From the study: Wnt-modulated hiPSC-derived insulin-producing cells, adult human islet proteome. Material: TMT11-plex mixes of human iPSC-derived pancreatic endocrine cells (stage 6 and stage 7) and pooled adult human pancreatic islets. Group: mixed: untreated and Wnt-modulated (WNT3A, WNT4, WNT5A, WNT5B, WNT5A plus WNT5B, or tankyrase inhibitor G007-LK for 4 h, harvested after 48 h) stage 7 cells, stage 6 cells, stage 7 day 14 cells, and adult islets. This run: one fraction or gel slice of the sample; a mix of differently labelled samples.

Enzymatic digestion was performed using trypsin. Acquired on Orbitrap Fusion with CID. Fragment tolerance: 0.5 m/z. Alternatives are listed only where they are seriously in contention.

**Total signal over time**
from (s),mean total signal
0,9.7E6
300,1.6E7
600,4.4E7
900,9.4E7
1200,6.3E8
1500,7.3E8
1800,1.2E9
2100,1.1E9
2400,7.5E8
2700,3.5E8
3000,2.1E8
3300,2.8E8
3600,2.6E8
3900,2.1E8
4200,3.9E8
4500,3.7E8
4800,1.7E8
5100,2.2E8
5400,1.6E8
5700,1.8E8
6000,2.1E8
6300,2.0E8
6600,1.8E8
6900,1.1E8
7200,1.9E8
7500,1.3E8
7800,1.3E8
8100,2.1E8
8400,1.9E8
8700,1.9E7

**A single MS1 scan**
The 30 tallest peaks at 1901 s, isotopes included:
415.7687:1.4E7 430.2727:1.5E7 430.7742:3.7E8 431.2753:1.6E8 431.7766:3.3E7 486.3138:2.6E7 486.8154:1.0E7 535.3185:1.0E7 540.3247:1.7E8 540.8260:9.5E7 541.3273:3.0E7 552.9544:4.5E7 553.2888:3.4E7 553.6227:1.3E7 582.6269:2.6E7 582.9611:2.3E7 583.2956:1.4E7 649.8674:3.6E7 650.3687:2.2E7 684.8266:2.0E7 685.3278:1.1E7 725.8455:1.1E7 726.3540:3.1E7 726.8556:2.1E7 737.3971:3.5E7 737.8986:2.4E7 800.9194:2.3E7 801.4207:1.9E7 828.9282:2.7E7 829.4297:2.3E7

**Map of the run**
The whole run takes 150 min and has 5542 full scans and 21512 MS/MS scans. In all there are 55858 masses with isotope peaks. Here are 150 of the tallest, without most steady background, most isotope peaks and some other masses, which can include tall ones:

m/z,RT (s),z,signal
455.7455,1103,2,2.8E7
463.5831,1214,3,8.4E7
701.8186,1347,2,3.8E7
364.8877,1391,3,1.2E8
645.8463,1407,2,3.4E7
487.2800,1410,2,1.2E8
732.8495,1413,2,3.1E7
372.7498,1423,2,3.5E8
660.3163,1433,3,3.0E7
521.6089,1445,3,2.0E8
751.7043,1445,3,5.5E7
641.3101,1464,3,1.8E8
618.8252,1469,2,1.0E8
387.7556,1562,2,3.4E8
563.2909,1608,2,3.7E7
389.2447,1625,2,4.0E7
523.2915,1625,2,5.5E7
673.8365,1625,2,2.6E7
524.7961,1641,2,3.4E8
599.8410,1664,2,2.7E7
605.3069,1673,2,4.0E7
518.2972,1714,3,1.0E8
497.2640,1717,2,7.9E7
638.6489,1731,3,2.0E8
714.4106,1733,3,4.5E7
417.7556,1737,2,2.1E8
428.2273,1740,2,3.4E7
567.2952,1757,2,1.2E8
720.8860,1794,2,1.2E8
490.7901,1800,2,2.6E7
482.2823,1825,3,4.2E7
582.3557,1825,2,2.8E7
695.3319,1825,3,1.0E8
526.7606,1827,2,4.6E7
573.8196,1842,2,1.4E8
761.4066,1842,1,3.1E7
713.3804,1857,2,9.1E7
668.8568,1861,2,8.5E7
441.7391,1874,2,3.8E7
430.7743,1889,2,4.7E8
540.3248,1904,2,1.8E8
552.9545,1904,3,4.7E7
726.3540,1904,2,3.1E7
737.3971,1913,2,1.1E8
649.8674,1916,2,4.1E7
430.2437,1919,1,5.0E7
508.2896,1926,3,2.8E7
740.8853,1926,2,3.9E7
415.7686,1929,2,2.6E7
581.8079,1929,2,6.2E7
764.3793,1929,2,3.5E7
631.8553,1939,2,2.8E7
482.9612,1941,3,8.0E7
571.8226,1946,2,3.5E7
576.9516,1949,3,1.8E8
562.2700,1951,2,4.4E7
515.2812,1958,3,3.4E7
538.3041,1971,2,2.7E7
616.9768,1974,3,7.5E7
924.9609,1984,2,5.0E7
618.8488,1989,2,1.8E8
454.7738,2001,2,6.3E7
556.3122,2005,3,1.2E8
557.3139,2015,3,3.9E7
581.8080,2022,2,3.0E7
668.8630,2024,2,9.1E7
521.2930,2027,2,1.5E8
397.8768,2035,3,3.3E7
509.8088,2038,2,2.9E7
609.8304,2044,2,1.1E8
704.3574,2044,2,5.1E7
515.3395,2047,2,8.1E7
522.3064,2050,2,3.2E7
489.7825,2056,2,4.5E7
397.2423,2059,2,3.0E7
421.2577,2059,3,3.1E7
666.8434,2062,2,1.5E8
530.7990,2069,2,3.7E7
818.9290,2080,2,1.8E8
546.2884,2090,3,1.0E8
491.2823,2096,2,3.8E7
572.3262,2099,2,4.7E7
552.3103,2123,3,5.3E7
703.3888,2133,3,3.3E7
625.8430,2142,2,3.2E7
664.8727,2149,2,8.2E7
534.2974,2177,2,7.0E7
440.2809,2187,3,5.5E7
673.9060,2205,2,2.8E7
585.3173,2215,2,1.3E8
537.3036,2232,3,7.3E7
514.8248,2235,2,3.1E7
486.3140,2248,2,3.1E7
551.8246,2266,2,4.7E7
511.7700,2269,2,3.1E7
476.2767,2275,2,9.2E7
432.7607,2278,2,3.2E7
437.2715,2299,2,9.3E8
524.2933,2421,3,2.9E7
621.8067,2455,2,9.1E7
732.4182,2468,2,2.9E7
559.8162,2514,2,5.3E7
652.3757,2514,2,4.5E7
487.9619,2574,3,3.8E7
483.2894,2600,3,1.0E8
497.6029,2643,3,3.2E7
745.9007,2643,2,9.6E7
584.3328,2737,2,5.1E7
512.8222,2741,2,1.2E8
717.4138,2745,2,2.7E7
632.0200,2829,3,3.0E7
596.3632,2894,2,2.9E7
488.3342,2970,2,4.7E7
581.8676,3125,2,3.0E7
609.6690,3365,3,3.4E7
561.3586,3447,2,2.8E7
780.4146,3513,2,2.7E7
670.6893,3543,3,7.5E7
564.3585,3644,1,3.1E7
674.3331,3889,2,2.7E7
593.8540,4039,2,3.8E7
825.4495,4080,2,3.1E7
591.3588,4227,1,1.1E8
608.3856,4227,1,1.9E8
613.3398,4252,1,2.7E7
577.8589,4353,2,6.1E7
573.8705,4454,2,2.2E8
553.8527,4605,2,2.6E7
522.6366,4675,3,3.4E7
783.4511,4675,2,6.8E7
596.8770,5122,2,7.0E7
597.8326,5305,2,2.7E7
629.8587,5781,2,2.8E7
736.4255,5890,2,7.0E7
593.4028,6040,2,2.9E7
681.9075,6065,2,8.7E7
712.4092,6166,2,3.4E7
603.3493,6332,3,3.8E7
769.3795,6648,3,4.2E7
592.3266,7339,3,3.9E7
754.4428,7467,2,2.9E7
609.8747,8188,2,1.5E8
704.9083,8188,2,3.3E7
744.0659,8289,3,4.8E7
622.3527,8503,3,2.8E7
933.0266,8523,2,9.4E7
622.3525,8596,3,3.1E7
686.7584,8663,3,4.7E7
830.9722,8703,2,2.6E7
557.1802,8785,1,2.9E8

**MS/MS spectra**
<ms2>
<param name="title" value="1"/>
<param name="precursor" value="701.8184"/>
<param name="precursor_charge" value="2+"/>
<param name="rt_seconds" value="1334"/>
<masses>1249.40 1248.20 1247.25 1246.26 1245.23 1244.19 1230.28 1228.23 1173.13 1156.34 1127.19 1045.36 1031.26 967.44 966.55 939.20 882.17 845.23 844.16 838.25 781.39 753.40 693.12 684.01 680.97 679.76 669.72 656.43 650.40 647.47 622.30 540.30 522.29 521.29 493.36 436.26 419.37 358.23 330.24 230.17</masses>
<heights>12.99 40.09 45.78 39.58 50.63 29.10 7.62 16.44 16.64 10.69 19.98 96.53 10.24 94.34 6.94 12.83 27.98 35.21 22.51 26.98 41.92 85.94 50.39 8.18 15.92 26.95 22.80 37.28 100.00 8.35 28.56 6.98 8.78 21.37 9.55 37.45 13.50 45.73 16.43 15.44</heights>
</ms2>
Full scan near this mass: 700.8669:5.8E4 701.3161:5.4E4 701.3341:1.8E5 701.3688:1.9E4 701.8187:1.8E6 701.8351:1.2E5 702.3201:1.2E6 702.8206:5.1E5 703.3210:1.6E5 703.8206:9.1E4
Candidate: (tmt)-QYEMGEC(cam)TR (0.99)
Source protein: Splicing factor U2AF 35 kDa subunit (U2AF1, Q01081) (or a close relative)
Labelled peaks: 436.26 = y3, 753.40 = y6, 882.17 = y7, 1045.36 = y8, 358.23 = b1, 521.29 = b2, 650.40 = b3, 781.39 = b4, 838.25 = b5, 967.44 = b6, 330.24 = a1, 493.36 = a2, 622.30 = y5 or a3, 693.12 = prec-H2O++, 522.29 = b2 iso1

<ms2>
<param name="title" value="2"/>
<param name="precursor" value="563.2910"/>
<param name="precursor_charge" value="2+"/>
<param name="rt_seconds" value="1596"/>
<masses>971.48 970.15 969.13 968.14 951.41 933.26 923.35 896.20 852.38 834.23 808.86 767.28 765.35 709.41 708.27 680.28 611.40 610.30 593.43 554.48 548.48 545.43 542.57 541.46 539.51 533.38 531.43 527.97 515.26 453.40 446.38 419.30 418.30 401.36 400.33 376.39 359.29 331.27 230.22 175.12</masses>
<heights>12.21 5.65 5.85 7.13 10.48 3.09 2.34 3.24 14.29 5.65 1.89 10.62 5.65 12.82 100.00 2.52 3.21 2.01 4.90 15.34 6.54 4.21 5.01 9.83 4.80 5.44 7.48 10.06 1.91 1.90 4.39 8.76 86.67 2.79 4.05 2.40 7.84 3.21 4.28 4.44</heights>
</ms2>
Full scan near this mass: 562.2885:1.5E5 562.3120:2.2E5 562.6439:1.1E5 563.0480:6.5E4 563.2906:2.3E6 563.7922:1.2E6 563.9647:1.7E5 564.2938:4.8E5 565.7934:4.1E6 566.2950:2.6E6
Candidate: (tmt)-ESFDGSVR (0.99)
Source protein: Nucleolin (NCL, P19338)
Labelled peaks: 175.12 = y1, 418.30 = y4, 533.38 = y5, 767.28 = y7, 359.29 = b1, 446.38 = b2, 593.43 = b3, 708.27 = b4, 765.35 = b5, 852.38 = b6, 951.41 = b7, 400.33 = y4-H2O, 515.26 = y5-H2O, 834.23 = b6-H2O, 331.27 = a1, 554.48 = prec-H2O++, 419.30 = y4 iso1, 709.41 = b4 iso1

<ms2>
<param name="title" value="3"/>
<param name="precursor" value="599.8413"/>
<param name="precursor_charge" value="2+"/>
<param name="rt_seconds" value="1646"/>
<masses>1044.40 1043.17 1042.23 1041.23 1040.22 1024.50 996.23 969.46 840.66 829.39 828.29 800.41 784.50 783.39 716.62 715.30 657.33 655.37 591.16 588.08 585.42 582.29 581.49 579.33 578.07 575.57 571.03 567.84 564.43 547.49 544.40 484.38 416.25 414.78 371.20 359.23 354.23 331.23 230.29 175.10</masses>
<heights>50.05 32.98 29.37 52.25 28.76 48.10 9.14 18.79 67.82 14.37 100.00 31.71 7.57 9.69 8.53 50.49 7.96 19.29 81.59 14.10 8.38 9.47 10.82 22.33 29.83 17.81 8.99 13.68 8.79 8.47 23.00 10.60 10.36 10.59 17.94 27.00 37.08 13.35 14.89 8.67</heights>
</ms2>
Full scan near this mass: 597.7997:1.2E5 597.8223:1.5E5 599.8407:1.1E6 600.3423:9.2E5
Candidate: (tmt)-EGQGNLPVR (0.99)
Source protein: NEDD8-activating enzyme E1 regulatory subunit (NAE1, Q13564)
Labelled peaks: 175.10 = y1, 371.20 = y3, 484.38 = y4, 655.37 = y6, 783.39 = y7, 840.66 = y8, 359.23 = b1, 416.25 = b2, 544.40 = b3, 715.30 = b5, 828.29 = b6, 1024.50 = b8, 354.23 = y3-NH3, 331.23 = a1, 591.16 = prec-H2O++, 829.39 = b6 iso1

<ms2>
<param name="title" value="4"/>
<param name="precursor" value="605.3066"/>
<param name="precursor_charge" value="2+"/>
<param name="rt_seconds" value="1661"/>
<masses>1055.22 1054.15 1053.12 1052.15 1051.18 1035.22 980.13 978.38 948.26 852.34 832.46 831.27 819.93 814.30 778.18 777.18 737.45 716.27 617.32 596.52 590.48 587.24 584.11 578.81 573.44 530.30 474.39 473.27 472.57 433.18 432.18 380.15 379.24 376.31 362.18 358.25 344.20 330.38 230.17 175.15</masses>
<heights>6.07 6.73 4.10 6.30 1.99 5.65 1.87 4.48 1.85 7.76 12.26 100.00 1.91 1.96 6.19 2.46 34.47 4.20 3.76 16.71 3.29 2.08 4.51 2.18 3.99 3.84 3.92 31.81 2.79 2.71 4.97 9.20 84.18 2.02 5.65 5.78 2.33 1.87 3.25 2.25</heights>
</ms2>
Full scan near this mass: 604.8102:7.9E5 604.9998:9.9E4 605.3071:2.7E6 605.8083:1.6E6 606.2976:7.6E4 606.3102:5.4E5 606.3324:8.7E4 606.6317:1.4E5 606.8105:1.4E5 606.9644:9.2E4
Candidate: (tmt)-QDGSVDFGR (0.99)
Source protein: Fibrinogen beta chain (FGB, P02675)
Labelled peaks: 175.15 = y1, 379.24 = y3, 737.45 = y7, 852.34 = y8, 358.25 = b1, 473.27 = b2, 530.30 = b3, 617.32 = b4, 716.27 = b5, 831.27 = b6, 978.38 = b7, 362.18 = y3-NH3, 814.30 = b6-NH3, 330.38 = a1, 596.52 = prec-H2O++, 380.15 = y3 iso1, 474.39 = b2 iso1, 832.46 = b6 iso1

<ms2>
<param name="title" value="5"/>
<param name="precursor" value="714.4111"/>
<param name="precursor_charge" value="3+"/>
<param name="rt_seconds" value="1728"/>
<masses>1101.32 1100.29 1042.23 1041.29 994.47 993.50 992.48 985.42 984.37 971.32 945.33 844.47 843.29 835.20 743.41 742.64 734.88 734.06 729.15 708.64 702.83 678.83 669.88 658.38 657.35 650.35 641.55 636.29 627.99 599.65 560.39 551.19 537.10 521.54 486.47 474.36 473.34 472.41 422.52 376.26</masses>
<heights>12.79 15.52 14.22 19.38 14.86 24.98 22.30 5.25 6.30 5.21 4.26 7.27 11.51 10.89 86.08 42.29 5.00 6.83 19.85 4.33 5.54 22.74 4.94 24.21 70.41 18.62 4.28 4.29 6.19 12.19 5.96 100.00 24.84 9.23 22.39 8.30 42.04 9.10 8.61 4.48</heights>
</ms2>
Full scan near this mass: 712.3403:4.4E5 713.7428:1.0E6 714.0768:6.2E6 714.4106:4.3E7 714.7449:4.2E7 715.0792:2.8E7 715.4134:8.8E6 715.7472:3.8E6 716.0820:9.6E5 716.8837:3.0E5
Candidate: (tmt)-K(tmt)QQQEPTGEPSPK(tmt) (0.99)
Source protein: High mobility group protein HMGI-C (HMGA2, P52926)
Labelled peaks: 376.26 = y1, 473.34 = y2, 560.39 = y3, 657.35 = y4, 472.41 = y7++, 1041.29 = y8, 521.54 = y8++, 971.32 = b4, 486.47 = b4++, 1100.29 = b5, 551.19 = b5++, 599.65 = b6++, 678.83 = b8++, 743.41 = b9++, 835.20 = b11++, 422.52 = y6++ or b3++, 843.29 = y6 or b3, 474.36 = y2 iso1, 658.38 = y4 iso1, 1042.23 = y8 iso1, 1101.32 = b5 iso1

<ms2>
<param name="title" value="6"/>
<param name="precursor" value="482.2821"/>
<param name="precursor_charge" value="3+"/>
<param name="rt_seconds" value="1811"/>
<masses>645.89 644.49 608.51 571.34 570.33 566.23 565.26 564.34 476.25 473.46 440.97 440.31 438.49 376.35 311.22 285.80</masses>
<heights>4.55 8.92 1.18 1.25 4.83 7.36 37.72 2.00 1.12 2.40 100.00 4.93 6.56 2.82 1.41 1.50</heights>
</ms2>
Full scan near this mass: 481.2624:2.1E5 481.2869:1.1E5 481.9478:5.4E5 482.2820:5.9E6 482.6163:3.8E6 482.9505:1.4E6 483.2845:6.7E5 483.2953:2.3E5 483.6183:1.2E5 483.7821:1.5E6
Candidate: (tmt)-YGDGPRPPK(tmt) (0.99)
Source protein: ATP-dependent RNA helicase A (DHX9, Q08211)
Labelled peaks: 376.35 = y1, 473.46 = y2, 570.33 = y3, 440.97 = y6++, 565.26 = b3, 438.49 = b6++, 566.23 = b3 iso1, 571.34 = y3 iso1

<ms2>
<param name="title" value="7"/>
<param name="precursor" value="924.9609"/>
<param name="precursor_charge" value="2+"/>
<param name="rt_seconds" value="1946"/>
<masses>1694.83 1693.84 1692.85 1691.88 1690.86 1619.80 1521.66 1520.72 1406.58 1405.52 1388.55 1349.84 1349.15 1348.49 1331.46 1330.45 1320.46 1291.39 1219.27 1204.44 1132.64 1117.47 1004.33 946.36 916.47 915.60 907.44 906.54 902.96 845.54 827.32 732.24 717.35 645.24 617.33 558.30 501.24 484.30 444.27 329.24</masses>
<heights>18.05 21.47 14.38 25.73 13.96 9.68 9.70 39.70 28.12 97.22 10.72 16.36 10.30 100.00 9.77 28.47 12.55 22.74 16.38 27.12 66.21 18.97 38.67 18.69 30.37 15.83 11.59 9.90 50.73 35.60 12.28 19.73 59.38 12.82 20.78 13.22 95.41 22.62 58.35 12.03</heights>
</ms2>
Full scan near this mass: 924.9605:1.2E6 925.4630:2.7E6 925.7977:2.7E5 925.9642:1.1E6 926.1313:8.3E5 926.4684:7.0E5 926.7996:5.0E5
Candidate: (tmt)-VDNSSLTGESEPQTR (0.99)
Source protein: Sodium/potassium-transporting ATPase subunit alpha-1 (ATP1A1, P05023) (or a close relative)
Labelled peaks: 501.24 = y4, 717.35 = y6, 902.96 = y8, 1004.33 = y9, 1117.47 = y10, 1204.44 = y11, 1291.39 = y12, 1405.52 = y13, 1520.72 = y14, 329.24 = b1, 444.27 = b2, 558.30 = b3, 645.24 = b4, 732.24 = b5, 845.54 = b6, 946.36 = b7, 1132.64 = b9, 1219.27 = b10, 1348.49 = b11, 1388.55 = y13-NH3, 827.32 = b6-H2O, 1330.45 = b11-H2O, 617.33 = a4, 1320.46 = a11, 915.60 = prec-H2O++, 1406.58 = y13 iso1, 1521.66 = y14 iso1

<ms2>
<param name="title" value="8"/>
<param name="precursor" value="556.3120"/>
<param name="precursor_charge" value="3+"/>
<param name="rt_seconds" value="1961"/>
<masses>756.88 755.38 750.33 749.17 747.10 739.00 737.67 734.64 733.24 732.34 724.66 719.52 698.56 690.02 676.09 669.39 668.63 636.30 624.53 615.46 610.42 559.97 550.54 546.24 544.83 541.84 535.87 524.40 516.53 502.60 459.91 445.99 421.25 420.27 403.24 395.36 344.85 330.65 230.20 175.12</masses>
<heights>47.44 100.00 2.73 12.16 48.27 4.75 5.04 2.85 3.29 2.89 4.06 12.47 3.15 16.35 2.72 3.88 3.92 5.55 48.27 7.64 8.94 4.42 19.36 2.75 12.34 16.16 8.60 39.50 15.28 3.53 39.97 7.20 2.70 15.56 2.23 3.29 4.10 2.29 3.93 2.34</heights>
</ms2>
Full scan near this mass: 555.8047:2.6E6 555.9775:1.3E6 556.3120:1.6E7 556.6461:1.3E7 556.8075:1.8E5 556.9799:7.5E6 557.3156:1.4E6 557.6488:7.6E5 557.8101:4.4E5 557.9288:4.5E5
Candidate: (tmt)-TK(tmt)TEISEMNR (0.99)
Source protein: Keratin, type II cytoskeletal 8 (KRT8, P05787) (or a close relative)
Labelled peaks: 175.12 = y1, 420.27 = y3, 636.30 = y5, 749.17 = y6, 344.85 = b2++, 395.36 = b3++, 459.91 = b4++, 516.53 = b5++, 559.97 = b6++, 624.53 = b7++, 690.02 = b8++, 747.10 = b9++, 403.24 = y3-NH3, 550.54 = prec-H2O+++, 421.25 = y3 iso1, 750.33 = y6 iso1

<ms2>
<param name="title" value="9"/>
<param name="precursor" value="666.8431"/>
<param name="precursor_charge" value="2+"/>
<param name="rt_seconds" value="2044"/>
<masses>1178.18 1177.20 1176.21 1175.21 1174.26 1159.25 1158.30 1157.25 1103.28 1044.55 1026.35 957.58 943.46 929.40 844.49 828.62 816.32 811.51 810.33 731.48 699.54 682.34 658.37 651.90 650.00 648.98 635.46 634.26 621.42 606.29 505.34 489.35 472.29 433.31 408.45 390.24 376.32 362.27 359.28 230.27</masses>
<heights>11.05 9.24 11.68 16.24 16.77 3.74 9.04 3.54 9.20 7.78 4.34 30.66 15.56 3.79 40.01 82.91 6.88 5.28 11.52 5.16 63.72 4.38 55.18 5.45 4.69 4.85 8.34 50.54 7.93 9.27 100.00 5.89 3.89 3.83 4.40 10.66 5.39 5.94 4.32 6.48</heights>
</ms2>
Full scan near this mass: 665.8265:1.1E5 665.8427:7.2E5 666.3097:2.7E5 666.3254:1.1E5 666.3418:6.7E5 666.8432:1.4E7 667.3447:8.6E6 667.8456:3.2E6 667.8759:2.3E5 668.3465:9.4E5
Candidate: (tmt)-C(cam)DEPILSNR (0.99)
Source protein: Phosphatidylethanolamine-binding protein 1 (PEBP1, P30086)
Labelled peaks: 376.32 = y3, 489.35 = y4, 699.54 = y6, 828.62 = y7, 943.46 = y8, 390.24 = b1, 505.34 = b2, 634.26 = b3, 731.48 = b4, 844.49 = b5, 957.58 = b6, 1044.55 = b7, 359.28 = y3-NH3, 682.34 = y6-NH3, 362.27 = a1, 606.29 = a3

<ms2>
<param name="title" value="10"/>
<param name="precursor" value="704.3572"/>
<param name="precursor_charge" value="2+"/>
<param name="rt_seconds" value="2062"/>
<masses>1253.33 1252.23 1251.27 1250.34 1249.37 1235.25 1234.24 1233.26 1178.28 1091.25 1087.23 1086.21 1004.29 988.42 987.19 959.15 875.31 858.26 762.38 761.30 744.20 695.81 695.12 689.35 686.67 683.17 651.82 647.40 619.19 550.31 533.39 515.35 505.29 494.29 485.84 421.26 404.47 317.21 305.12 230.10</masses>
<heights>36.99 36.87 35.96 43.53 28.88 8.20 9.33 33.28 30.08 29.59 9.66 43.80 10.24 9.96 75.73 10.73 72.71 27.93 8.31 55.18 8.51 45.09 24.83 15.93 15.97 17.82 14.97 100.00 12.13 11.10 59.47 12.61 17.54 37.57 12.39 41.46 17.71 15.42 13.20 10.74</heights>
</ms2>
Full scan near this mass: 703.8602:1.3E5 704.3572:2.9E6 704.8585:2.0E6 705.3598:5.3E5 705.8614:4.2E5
Candidate: (tmt)-SSENPNEVFR (0.99)
Source protein: Ubiquitin carboxyl-terminal hydrolase 5 (USP5, P45974)
Labelled peaks: 421.26 = y3, 550.31 = y4, 761.30 = y6, 875.31 = y7, 1004.29 = y8, 1091.25 = y9, 317.21 = b1, 533.39 = b3, 647.40 = b4, 744.20 = b5, 858.26 = b6, 987.19 = b7, 1086.21 = b8, 1233.26 = b9, 305.12 = y2-NH3, 515.35 = b3-H2O, 505.29 = a3, 619.19 = a4, 695.12 = prec-H2O++, 762.38 = y6 iso1, 1087.23 = b8 iso1, 1234.24 = b9 iso1

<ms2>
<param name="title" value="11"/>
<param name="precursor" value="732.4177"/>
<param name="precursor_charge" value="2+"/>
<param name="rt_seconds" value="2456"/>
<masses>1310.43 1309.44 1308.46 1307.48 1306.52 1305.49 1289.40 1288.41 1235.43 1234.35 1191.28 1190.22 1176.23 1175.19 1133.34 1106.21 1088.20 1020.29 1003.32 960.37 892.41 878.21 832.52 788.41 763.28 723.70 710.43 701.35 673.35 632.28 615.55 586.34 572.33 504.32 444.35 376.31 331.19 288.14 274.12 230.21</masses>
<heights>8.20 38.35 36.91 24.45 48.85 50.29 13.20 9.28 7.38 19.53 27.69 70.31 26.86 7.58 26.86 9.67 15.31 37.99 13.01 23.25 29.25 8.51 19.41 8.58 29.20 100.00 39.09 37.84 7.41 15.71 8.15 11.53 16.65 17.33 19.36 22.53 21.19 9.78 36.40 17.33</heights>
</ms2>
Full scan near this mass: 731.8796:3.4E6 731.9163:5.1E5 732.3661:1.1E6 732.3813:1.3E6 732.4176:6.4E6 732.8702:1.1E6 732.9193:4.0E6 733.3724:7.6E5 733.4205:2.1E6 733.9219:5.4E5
Candidate: (tmt)-TIQEMQQK(tmt) (0.99)
Source protein: Alpha-actinin-4 (ACTN4, O43707)
Labelled peaks: 376.31 = y1, 504.32 = y2, 632.28 = y3, 763.28 = y4, 892.41 = y5, 1020.29 = y6, 1133.34 = y7, 331.19 = b1, 444.35 = b2, 572.33 = b3, 701.35 = b4, 832.52 = b5, 960.37 = b6, 673.35 = a4, 723.70 = prec-H2O++

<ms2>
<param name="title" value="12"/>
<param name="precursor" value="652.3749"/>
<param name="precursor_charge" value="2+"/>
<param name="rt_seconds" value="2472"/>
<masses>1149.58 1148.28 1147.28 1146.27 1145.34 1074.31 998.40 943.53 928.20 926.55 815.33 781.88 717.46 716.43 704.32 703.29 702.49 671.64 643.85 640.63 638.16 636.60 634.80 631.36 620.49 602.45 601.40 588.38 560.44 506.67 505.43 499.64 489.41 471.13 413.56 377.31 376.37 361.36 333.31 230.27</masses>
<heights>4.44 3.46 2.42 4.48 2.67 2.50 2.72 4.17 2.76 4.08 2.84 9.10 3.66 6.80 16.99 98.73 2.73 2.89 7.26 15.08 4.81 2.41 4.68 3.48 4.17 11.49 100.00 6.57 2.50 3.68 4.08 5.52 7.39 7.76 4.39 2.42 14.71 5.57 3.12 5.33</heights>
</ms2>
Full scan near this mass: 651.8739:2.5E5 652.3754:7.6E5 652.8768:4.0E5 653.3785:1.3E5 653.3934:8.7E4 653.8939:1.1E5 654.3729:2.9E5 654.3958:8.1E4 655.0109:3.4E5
Candidate: (tmt)-MQVDPQK(tmt) (0.99)
Source protein: Solute carrier family 25 member 3 (SLC25A3, Q00325)
Labelled peaks: 376.37 = y1, 601.40 = y3, 716.43 = y4, 943.53 = y6, 361.36 = b1, 489.41 = b2, 588.38 = b3, 703.29 = b4, 926.55 = y6-NH3, 333.31 = a1, 560.44 = a3, 377.31 = y1 iso1, 602.45 = y3 iso1, 704.32 = b4 iso1, 717.46 = y4 iso1

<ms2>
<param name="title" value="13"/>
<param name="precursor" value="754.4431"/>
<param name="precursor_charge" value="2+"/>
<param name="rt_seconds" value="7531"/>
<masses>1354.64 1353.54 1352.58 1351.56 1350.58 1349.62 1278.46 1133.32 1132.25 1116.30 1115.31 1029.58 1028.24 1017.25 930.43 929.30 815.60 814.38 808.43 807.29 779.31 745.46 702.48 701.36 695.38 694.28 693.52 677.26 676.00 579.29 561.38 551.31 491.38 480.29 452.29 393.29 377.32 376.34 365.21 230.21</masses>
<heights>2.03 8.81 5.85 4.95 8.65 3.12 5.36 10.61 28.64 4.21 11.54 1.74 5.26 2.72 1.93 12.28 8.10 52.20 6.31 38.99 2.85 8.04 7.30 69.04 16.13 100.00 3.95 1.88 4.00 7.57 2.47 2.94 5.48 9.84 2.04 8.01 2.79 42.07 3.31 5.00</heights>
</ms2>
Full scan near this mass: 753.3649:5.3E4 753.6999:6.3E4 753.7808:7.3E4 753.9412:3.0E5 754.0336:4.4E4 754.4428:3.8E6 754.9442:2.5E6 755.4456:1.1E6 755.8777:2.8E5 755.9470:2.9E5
Candidate: (tmt)-YSVDIPLDK(tmt) (0.99)
Source protein: Large ribosomal subunit protein eL27 (RPL27, P61353)
Labelled peaks: 376.34 = y1, 491.38 = y2, 701.36 = y4, 814.38 = y5, 929.30 = y6, 1115.31 = y8, 393.29 = b1, 480.29 = b2, 579.29 = b3, 694.28 = b4, 807.29 = b5, 1132.25 = b8, 561.38 = b3-H2O, 365.21 = a1, 452.29 = a2, 551.31 = a3, 779.31 = a5, 745.46 = prec-H2O++, 377.32 = y1 iso1, 695.38 = b4 iso1, 702.48 = y4 iso1, 808.43 = b5 iso1, 930.43 = y6 iso1, 1116.30 = y8 iso1, 1133.32 = b8 iso1

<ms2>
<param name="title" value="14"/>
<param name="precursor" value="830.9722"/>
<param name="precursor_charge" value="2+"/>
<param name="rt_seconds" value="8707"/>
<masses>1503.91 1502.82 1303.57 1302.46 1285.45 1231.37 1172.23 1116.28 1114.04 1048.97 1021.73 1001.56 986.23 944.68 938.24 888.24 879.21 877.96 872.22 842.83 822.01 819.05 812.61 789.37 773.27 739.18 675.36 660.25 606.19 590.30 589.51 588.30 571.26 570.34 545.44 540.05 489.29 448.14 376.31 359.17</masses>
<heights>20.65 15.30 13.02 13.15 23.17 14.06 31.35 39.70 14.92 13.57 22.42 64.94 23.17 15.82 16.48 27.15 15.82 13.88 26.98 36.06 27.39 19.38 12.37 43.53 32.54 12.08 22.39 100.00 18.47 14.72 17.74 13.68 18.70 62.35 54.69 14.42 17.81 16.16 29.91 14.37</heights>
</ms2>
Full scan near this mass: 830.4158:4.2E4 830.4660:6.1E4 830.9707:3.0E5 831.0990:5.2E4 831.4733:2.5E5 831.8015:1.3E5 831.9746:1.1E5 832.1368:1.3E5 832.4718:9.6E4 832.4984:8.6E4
Candidate: (tmt)-EADDIVNWLK(tmt) (0.99)
Source protein: Protein disulfide-isomerase (P4HB, P07237)
Labelled peaks: 376.31 = y1, 489.29 = y2, 675.36 = y3, 789.37 = y4, 888.24 = y5, 1001.56 = y6, 1116.28 = y7, 1231.37 = y8, 1302.46 = y9, 359.17 = b1, 545.44 = b3, 660.25 = b4, 773.27 = b5, 872.22 = b6, 986.23 = b7, 1172.23 = b8, 1285.45 = b9, 822.01 = prec-H2O++, 1303.57 = y9 iso1

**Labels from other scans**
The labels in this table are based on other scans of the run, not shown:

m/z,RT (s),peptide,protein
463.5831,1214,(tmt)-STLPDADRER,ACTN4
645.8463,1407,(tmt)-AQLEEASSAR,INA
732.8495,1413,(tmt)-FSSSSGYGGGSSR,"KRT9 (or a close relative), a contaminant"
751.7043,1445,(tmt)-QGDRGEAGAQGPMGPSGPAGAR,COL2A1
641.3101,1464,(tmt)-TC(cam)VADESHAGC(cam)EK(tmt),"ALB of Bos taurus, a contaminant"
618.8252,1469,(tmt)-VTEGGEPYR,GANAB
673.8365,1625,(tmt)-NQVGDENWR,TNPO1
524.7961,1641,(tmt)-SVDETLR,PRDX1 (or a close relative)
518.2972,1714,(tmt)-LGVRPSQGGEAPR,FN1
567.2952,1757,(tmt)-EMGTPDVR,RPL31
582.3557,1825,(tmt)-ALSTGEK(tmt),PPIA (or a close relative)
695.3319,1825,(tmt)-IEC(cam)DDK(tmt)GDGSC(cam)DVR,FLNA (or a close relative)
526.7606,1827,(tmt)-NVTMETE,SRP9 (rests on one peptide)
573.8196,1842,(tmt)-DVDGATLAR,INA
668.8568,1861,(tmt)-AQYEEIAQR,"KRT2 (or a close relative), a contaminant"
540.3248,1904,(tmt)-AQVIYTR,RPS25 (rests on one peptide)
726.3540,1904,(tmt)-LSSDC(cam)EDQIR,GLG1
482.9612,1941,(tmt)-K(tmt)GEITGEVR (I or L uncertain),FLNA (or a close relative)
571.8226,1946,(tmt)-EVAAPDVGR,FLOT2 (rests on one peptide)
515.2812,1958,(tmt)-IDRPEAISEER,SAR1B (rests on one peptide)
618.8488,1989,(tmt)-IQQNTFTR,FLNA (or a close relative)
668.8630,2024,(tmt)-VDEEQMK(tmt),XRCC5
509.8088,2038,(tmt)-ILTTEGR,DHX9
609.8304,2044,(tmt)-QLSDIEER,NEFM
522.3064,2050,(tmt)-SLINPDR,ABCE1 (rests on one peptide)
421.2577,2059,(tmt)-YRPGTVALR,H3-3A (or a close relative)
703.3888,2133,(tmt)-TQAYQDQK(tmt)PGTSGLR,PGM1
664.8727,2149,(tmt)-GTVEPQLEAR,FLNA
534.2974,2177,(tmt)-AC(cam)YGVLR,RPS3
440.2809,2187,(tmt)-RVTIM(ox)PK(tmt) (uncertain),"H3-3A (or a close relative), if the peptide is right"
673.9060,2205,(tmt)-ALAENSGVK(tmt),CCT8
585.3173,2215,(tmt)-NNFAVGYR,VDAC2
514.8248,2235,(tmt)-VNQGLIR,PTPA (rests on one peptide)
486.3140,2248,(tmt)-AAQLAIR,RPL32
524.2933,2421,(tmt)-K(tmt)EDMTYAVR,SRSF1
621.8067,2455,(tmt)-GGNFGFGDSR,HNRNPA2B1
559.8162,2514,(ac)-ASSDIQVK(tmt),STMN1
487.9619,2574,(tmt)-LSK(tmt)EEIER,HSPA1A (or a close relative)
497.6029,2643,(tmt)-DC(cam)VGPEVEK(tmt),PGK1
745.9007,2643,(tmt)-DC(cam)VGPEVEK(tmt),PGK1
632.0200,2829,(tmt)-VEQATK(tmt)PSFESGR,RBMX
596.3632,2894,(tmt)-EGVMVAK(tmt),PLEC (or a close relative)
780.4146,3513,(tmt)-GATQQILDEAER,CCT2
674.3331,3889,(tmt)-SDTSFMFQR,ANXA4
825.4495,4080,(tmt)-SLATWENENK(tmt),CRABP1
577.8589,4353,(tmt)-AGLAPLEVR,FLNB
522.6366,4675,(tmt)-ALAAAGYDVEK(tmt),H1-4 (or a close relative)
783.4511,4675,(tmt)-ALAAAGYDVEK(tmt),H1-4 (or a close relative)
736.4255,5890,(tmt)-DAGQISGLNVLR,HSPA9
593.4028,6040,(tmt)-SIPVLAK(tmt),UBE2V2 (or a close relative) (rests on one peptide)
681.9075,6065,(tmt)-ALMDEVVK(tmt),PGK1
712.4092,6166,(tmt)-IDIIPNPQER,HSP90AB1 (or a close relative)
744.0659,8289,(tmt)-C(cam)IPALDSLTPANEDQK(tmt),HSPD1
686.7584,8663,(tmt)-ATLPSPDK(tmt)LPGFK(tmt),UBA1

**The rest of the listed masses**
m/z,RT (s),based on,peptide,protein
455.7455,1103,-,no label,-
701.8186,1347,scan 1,(tmt)-QYEMGEC(cam)TR,U2AF1 (or a close relative)
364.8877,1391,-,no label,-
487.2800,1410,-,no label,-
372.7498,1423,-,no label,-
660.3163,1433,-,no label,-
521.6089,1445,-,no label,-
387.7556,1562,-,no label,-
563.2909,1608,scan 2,(tmt)-ESFDGSVR,NCL
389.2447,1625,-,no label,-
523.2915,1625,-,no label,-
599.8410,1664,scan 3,(tmt)-EGQGNLPVR,NAE1
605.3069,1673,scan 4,(tmt)-QDGSVDFGR,FGB
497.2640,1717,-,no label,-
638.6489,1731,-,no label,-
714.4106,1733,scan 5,(tmt)-K(tmt)QQQEPTGEPSPK(tmt),HMGA2
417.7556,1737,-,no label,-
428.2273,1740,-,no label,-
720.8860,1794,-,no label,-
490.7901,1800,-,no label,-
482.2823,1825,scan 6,(tmt)-YGDGPRPPK(tmt),DHX9
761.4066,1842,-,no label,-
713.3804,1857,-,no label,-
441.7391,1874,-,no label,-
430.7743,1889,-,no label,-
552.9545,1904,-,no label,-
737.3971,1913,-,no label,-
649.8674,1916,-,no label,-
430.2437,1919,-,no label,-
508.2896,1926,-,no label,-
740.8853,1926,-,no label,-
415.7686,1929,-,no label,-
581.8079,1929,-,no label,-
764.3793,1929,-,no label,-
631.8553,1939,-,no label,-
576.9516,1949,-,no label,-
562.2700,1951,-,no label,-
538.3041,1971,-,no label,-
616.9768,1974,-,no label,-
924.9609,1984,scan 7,(tmt)-VDNSSLTGESEPQTR,ATP1A1 (or a close relative)
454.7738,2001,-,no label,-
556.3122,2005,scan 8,(tmt)-TK(tmt)TEISEMNR,KRT8 (or a close relative)
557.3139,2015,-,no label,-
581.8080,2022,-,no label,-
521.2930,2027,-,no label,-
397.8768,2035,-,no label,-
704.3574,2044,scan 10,(tmt)-SSENPNEVFR,USP5
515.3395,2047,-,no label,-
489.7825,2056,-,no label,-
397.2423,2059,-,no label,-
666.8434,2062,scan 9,(tmt)-C(cam)DEPILSNR,PEBP1
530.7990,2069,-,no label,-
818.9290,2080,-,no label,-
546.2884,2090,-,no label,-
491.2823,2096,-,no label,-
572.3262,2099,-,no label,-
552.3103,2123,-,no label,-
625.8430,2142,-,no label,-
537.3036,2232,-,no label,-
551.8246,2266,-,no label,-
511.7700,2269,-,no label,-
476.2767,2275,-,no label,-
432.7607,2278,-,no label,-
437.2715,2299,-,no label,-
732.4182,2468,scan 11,(tmt)-TIQEMQQK(tmt),ACTN4
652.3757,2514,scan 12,(tmt)-MQVDPQK(tmt),SLC25A3
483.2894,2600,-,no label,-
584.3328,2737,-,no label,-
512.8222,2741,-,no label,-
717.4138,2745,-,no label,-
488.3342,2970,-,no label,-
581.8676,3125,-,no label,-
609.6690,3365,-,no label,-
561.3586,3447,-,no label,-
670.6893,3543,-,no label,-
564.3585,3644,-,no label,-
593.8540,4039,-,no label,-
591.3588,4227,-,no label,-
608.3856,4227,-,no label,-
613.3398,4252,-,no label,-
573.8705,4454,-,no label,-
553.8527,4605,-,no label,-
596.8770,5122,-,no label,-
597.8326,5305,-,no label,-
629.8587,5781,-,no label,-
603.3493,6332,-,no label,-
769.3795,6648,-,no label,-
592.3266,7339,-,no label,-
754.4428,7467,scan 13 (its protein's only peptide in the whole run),(tmt)-YSVDIPLDK(tmt),RPL27 (rests on one peptide)
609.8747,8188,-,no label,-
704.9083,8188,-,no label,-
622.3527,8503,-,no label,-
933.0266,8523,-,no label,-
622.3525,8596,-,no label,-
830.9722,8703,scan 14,(tmt)-EADDIVNWLK(tmt),P4HB
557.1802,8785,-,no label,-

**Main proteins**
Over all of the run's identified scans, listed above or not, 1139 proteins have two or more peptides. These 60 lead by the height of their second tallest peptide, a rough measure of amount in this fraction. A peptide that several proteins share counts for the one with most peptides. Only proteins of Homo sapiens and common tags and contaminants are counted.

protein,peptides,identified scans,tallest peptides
"Filamin-A (FLNA, P21333)",15,19,1.8E8 1.0E8 8.2E7
"Phosphoglycerate kinase 1 (PGK1, P00558)",7,30,9.6E7 8.7E7 3.3E7
"Alpha-internexin (INA, Q16352)",7,9,1.4E8 3.4E7 3.6E6
"Histone H3.3 (H3-3A, P84243) (or a close relative)",4,10,5.5E7 3.1E7 1.5E7
"Cellular retinoic acid-binding protein 1 (CRABP1, P29762)",3,9,4.6E7 3.1E7 0
"Alpha-actinin-4 (ACTN4, O43707)",10,17,8.4E7 2.9E7 8.7E6
"ATP-dependent RNA helicase A (DHX9, Q08211)",8,9,4.2E7 2.9E7 1.2E6
"Actin, cytoplasmic 1 (ACTB, P60709)",10,15,2.7E7 2.7E7 2.3E7
"Peroxiredoxin-1 (PRDX1, Q06830)",4,8,3.4E8 2.6E7 1.1E7
"Heat shock 70 kDa protein 1A (HSPA1A, P0DMV8)",3,4,3.8E7 2.5E7 1.4E6
"Plectin (PLEC, Q15149)",16,17,2.9E7 2.4E7 1.3E7
"Annexin A4 (ANXA4, P09525)",6,9,2.7E7 2.3E7 2.4E6
"Transportin-1 (TNPO1, Q92973)",3,3,2.6E7 2.3E7 9.2E5
"Protein disulfide-isomerase (P4HB, P07237)",9,15,2.6E7 2.1E7 7.1E6
"Splicing factor U2AF 35 kDa subunit (U2AF1, Q01081)",4,10,3.8E7 2.0E7 2.7E6
"Collagen alpha-1(II) chain (COL2A1, P02458)",14,26,5.5E7 1.9E7 2.9E6
"Endoplasmic reticulum chaperone BiP (HSPA5, P11021)",7,10,2.0E7 1.9E7 1.7E7
"Peroxiredoxin-2 (PRDX2, P32119)",5,7,2.1E7 1.9E7 1.4E7
"Peptidyl-prolyl cis-trans isomerase B (PPIB, P23284)",4,9,2.5E7 1.7E7 1.1E6
"Endoplasmin (HSP90B1, P14625)",11,14,2.0E7 1.6E7 1.3E7
"Ubiquitin-like modifier-activating enzyme 1 (UBA1, P22314)",10,14,4.7E7 1.6E7 7.4E6
"60 kDa heat shock protein, mitochondrial (HSPD1, P10809)",6,14,4.8E7 1.6E7 1.1E6
"Alpha-enolase (ENO1, P06733)",4,27,2.2E7 1.5E7 4.4E6
"Nucleolin (NCL, P19338)",9,10,3.7E7 1.5E7 7.3E6
"Keratin, type II cytoskeletal 8 (KRT8, P05787)",12,21,1.2E8 1.4E7 4.2E6
"Large ribosomal subunit protein uL3 (RPL3, P39023)",3,4,1.9E7 1.4E7 1.9E6
"Heterogeneous nuclear ribonucleoprotein K (HNRNPK, P61978)",6,9,1.9E7 1.3E7 1.5E6
"Solute carrier family 25 member 3 (SLC25A3, Q00325)",2,4,4.5E7 1.3E7
"Myosin-10 (MYH10, P35580)",9,13,2.6E7 1.2E7 7.4E5
"Neutral alpha-glucosidase AB (GANAB, Q14697)",5,5,1.0E8 1.2E7 2.2E5
"Talin-1 (TLN1, Q9Y490)",13,14,3.1E7 1.1E7 1.7E6
"Fibronectin (FN1, P02751)",10,10,1.0E8 1.1E7 9.8E6
"Phosphatidylethanolamine-binding protein 1 (PEBP1, P30086)",5,10,1.5E8 1.1E7 1.3E6
"RNA-binding motif protein, X chromosome (RBMX, P38159)",6,6,3.0E7 1.1E7 1.0E7
"Cofilin-1 (CFL1, P23528)",4,6,4.0E7 1.1E7 1.3E6
"Myristoylated alanine-rich C-kinase substrate (MARCKS, P29966)",4,6,2.1E7 1.1E7 3.7E6
"Brain acid soluble protein 1 (BASP1, P80723)",5,5,1.2E7 1.1E7 3.7E6
"Peptidyl-prolyl cis-trans isomerase A (PPIA, P62937)",3,5,2.8E7 1.1E7 7.2E6
"Heat shock protein HSP 90-beta (HSP90AB1, P08238)",12,22,3.4E7 1.0E7 6.3E6
"Albumin (ALB, P02769, Bos taurus), a common contaminant",13,18,1.8E8 1.0E7 7.3E6
"Filamin-B (FLNB, O75369)",8,12,6.1E7 1.0E7 9.0E6
"Protein disulfide-isomerase A3 (PDIA3, P30101)",5,9,1.3E7 1.0E7 2.4E6
"Leucine-rich PPR motif-containing protein, mitochondrial (LRPPRC, P42704)",6,8,1.6E7 1.0E7 5.3E6
"LIM and SH3 domain protein 1 (LASP1, Q14847)",4,4,2.1E7 1.0E7 8.0E5
"Large ribosomal subunit protein eL31 (RPL31, P62899)",2,4,1.2E8 9.8E6
"Fibrillin-2 (FBN2, P35556)",11,12,2.1E7 9.6E6 3.6E5
"Histone H2B type 1-D (H2BC5, P58876) (or a close relative)",4,6,3.0E8 9.3E6 1.6E6
"Small ribosomal subunit protein uS3 (RPS3, P23396)",3,4,7.0E7 9.2E6 7.0E6
"T-complex protein 1 subunit gamma (CCT3, P49368)",4,5,1.6E7 8.9E6 1.2E6
"Sodium/potassium-transporting ATPase subunit alpha-1 (ATP1A1, P05023)",7,9,5.0E7 8.7E6 6.2E5
"Sarcoplasmic/endoplasmic reticulum calcium ATPase 2 (ATP2A2, P16615)",6,9,1.8E7 8.7E6 3.9E6
"Ras-related protein Rab-11A (RAB11A, P62491) (or a close relative)",2,2,8.5E6 8.5E6
"Cytoplasmic dynein 1 heavy chain 1 (DYNC1H1, Q14204)",17,23,1.3E7 8.3E6 6.7E6
"Eukaryotic translation initiation factor 4 gamma 1 (EIF4G1, Q04637)",4,5,1.3E7 8.3E6 3.0E6
"Heterogeneous nuclear ribonucleoproteins A2/B1 (HNRNPA2B1, P22626)",9,11,9.1E7 8.2E6 2.1E6
"Thioredoxin-dependent peroxide reductase, mitochondrial (PRDX3, P30048)",2,2,1.1E7 7.9E6
"Nuclear autoantigenic sperm protein (NASP, P49321)",5,7,1.7E7 7.8E6 3.9E5
"Staphylococcal nuclease domain-containing protein 1 (SND1, Q7KZF4)",3,3,1.9E7 7.6E6 1.4E6
"CYFIP-related Rac1 interactor B (CYRIB, Q9NUQ9)",2,4,8.9E6 7.4E6
"Clathrin heavy chain 1 (CLTC, Q00610)",6,6,1.7E7 7.3E6 2.1E6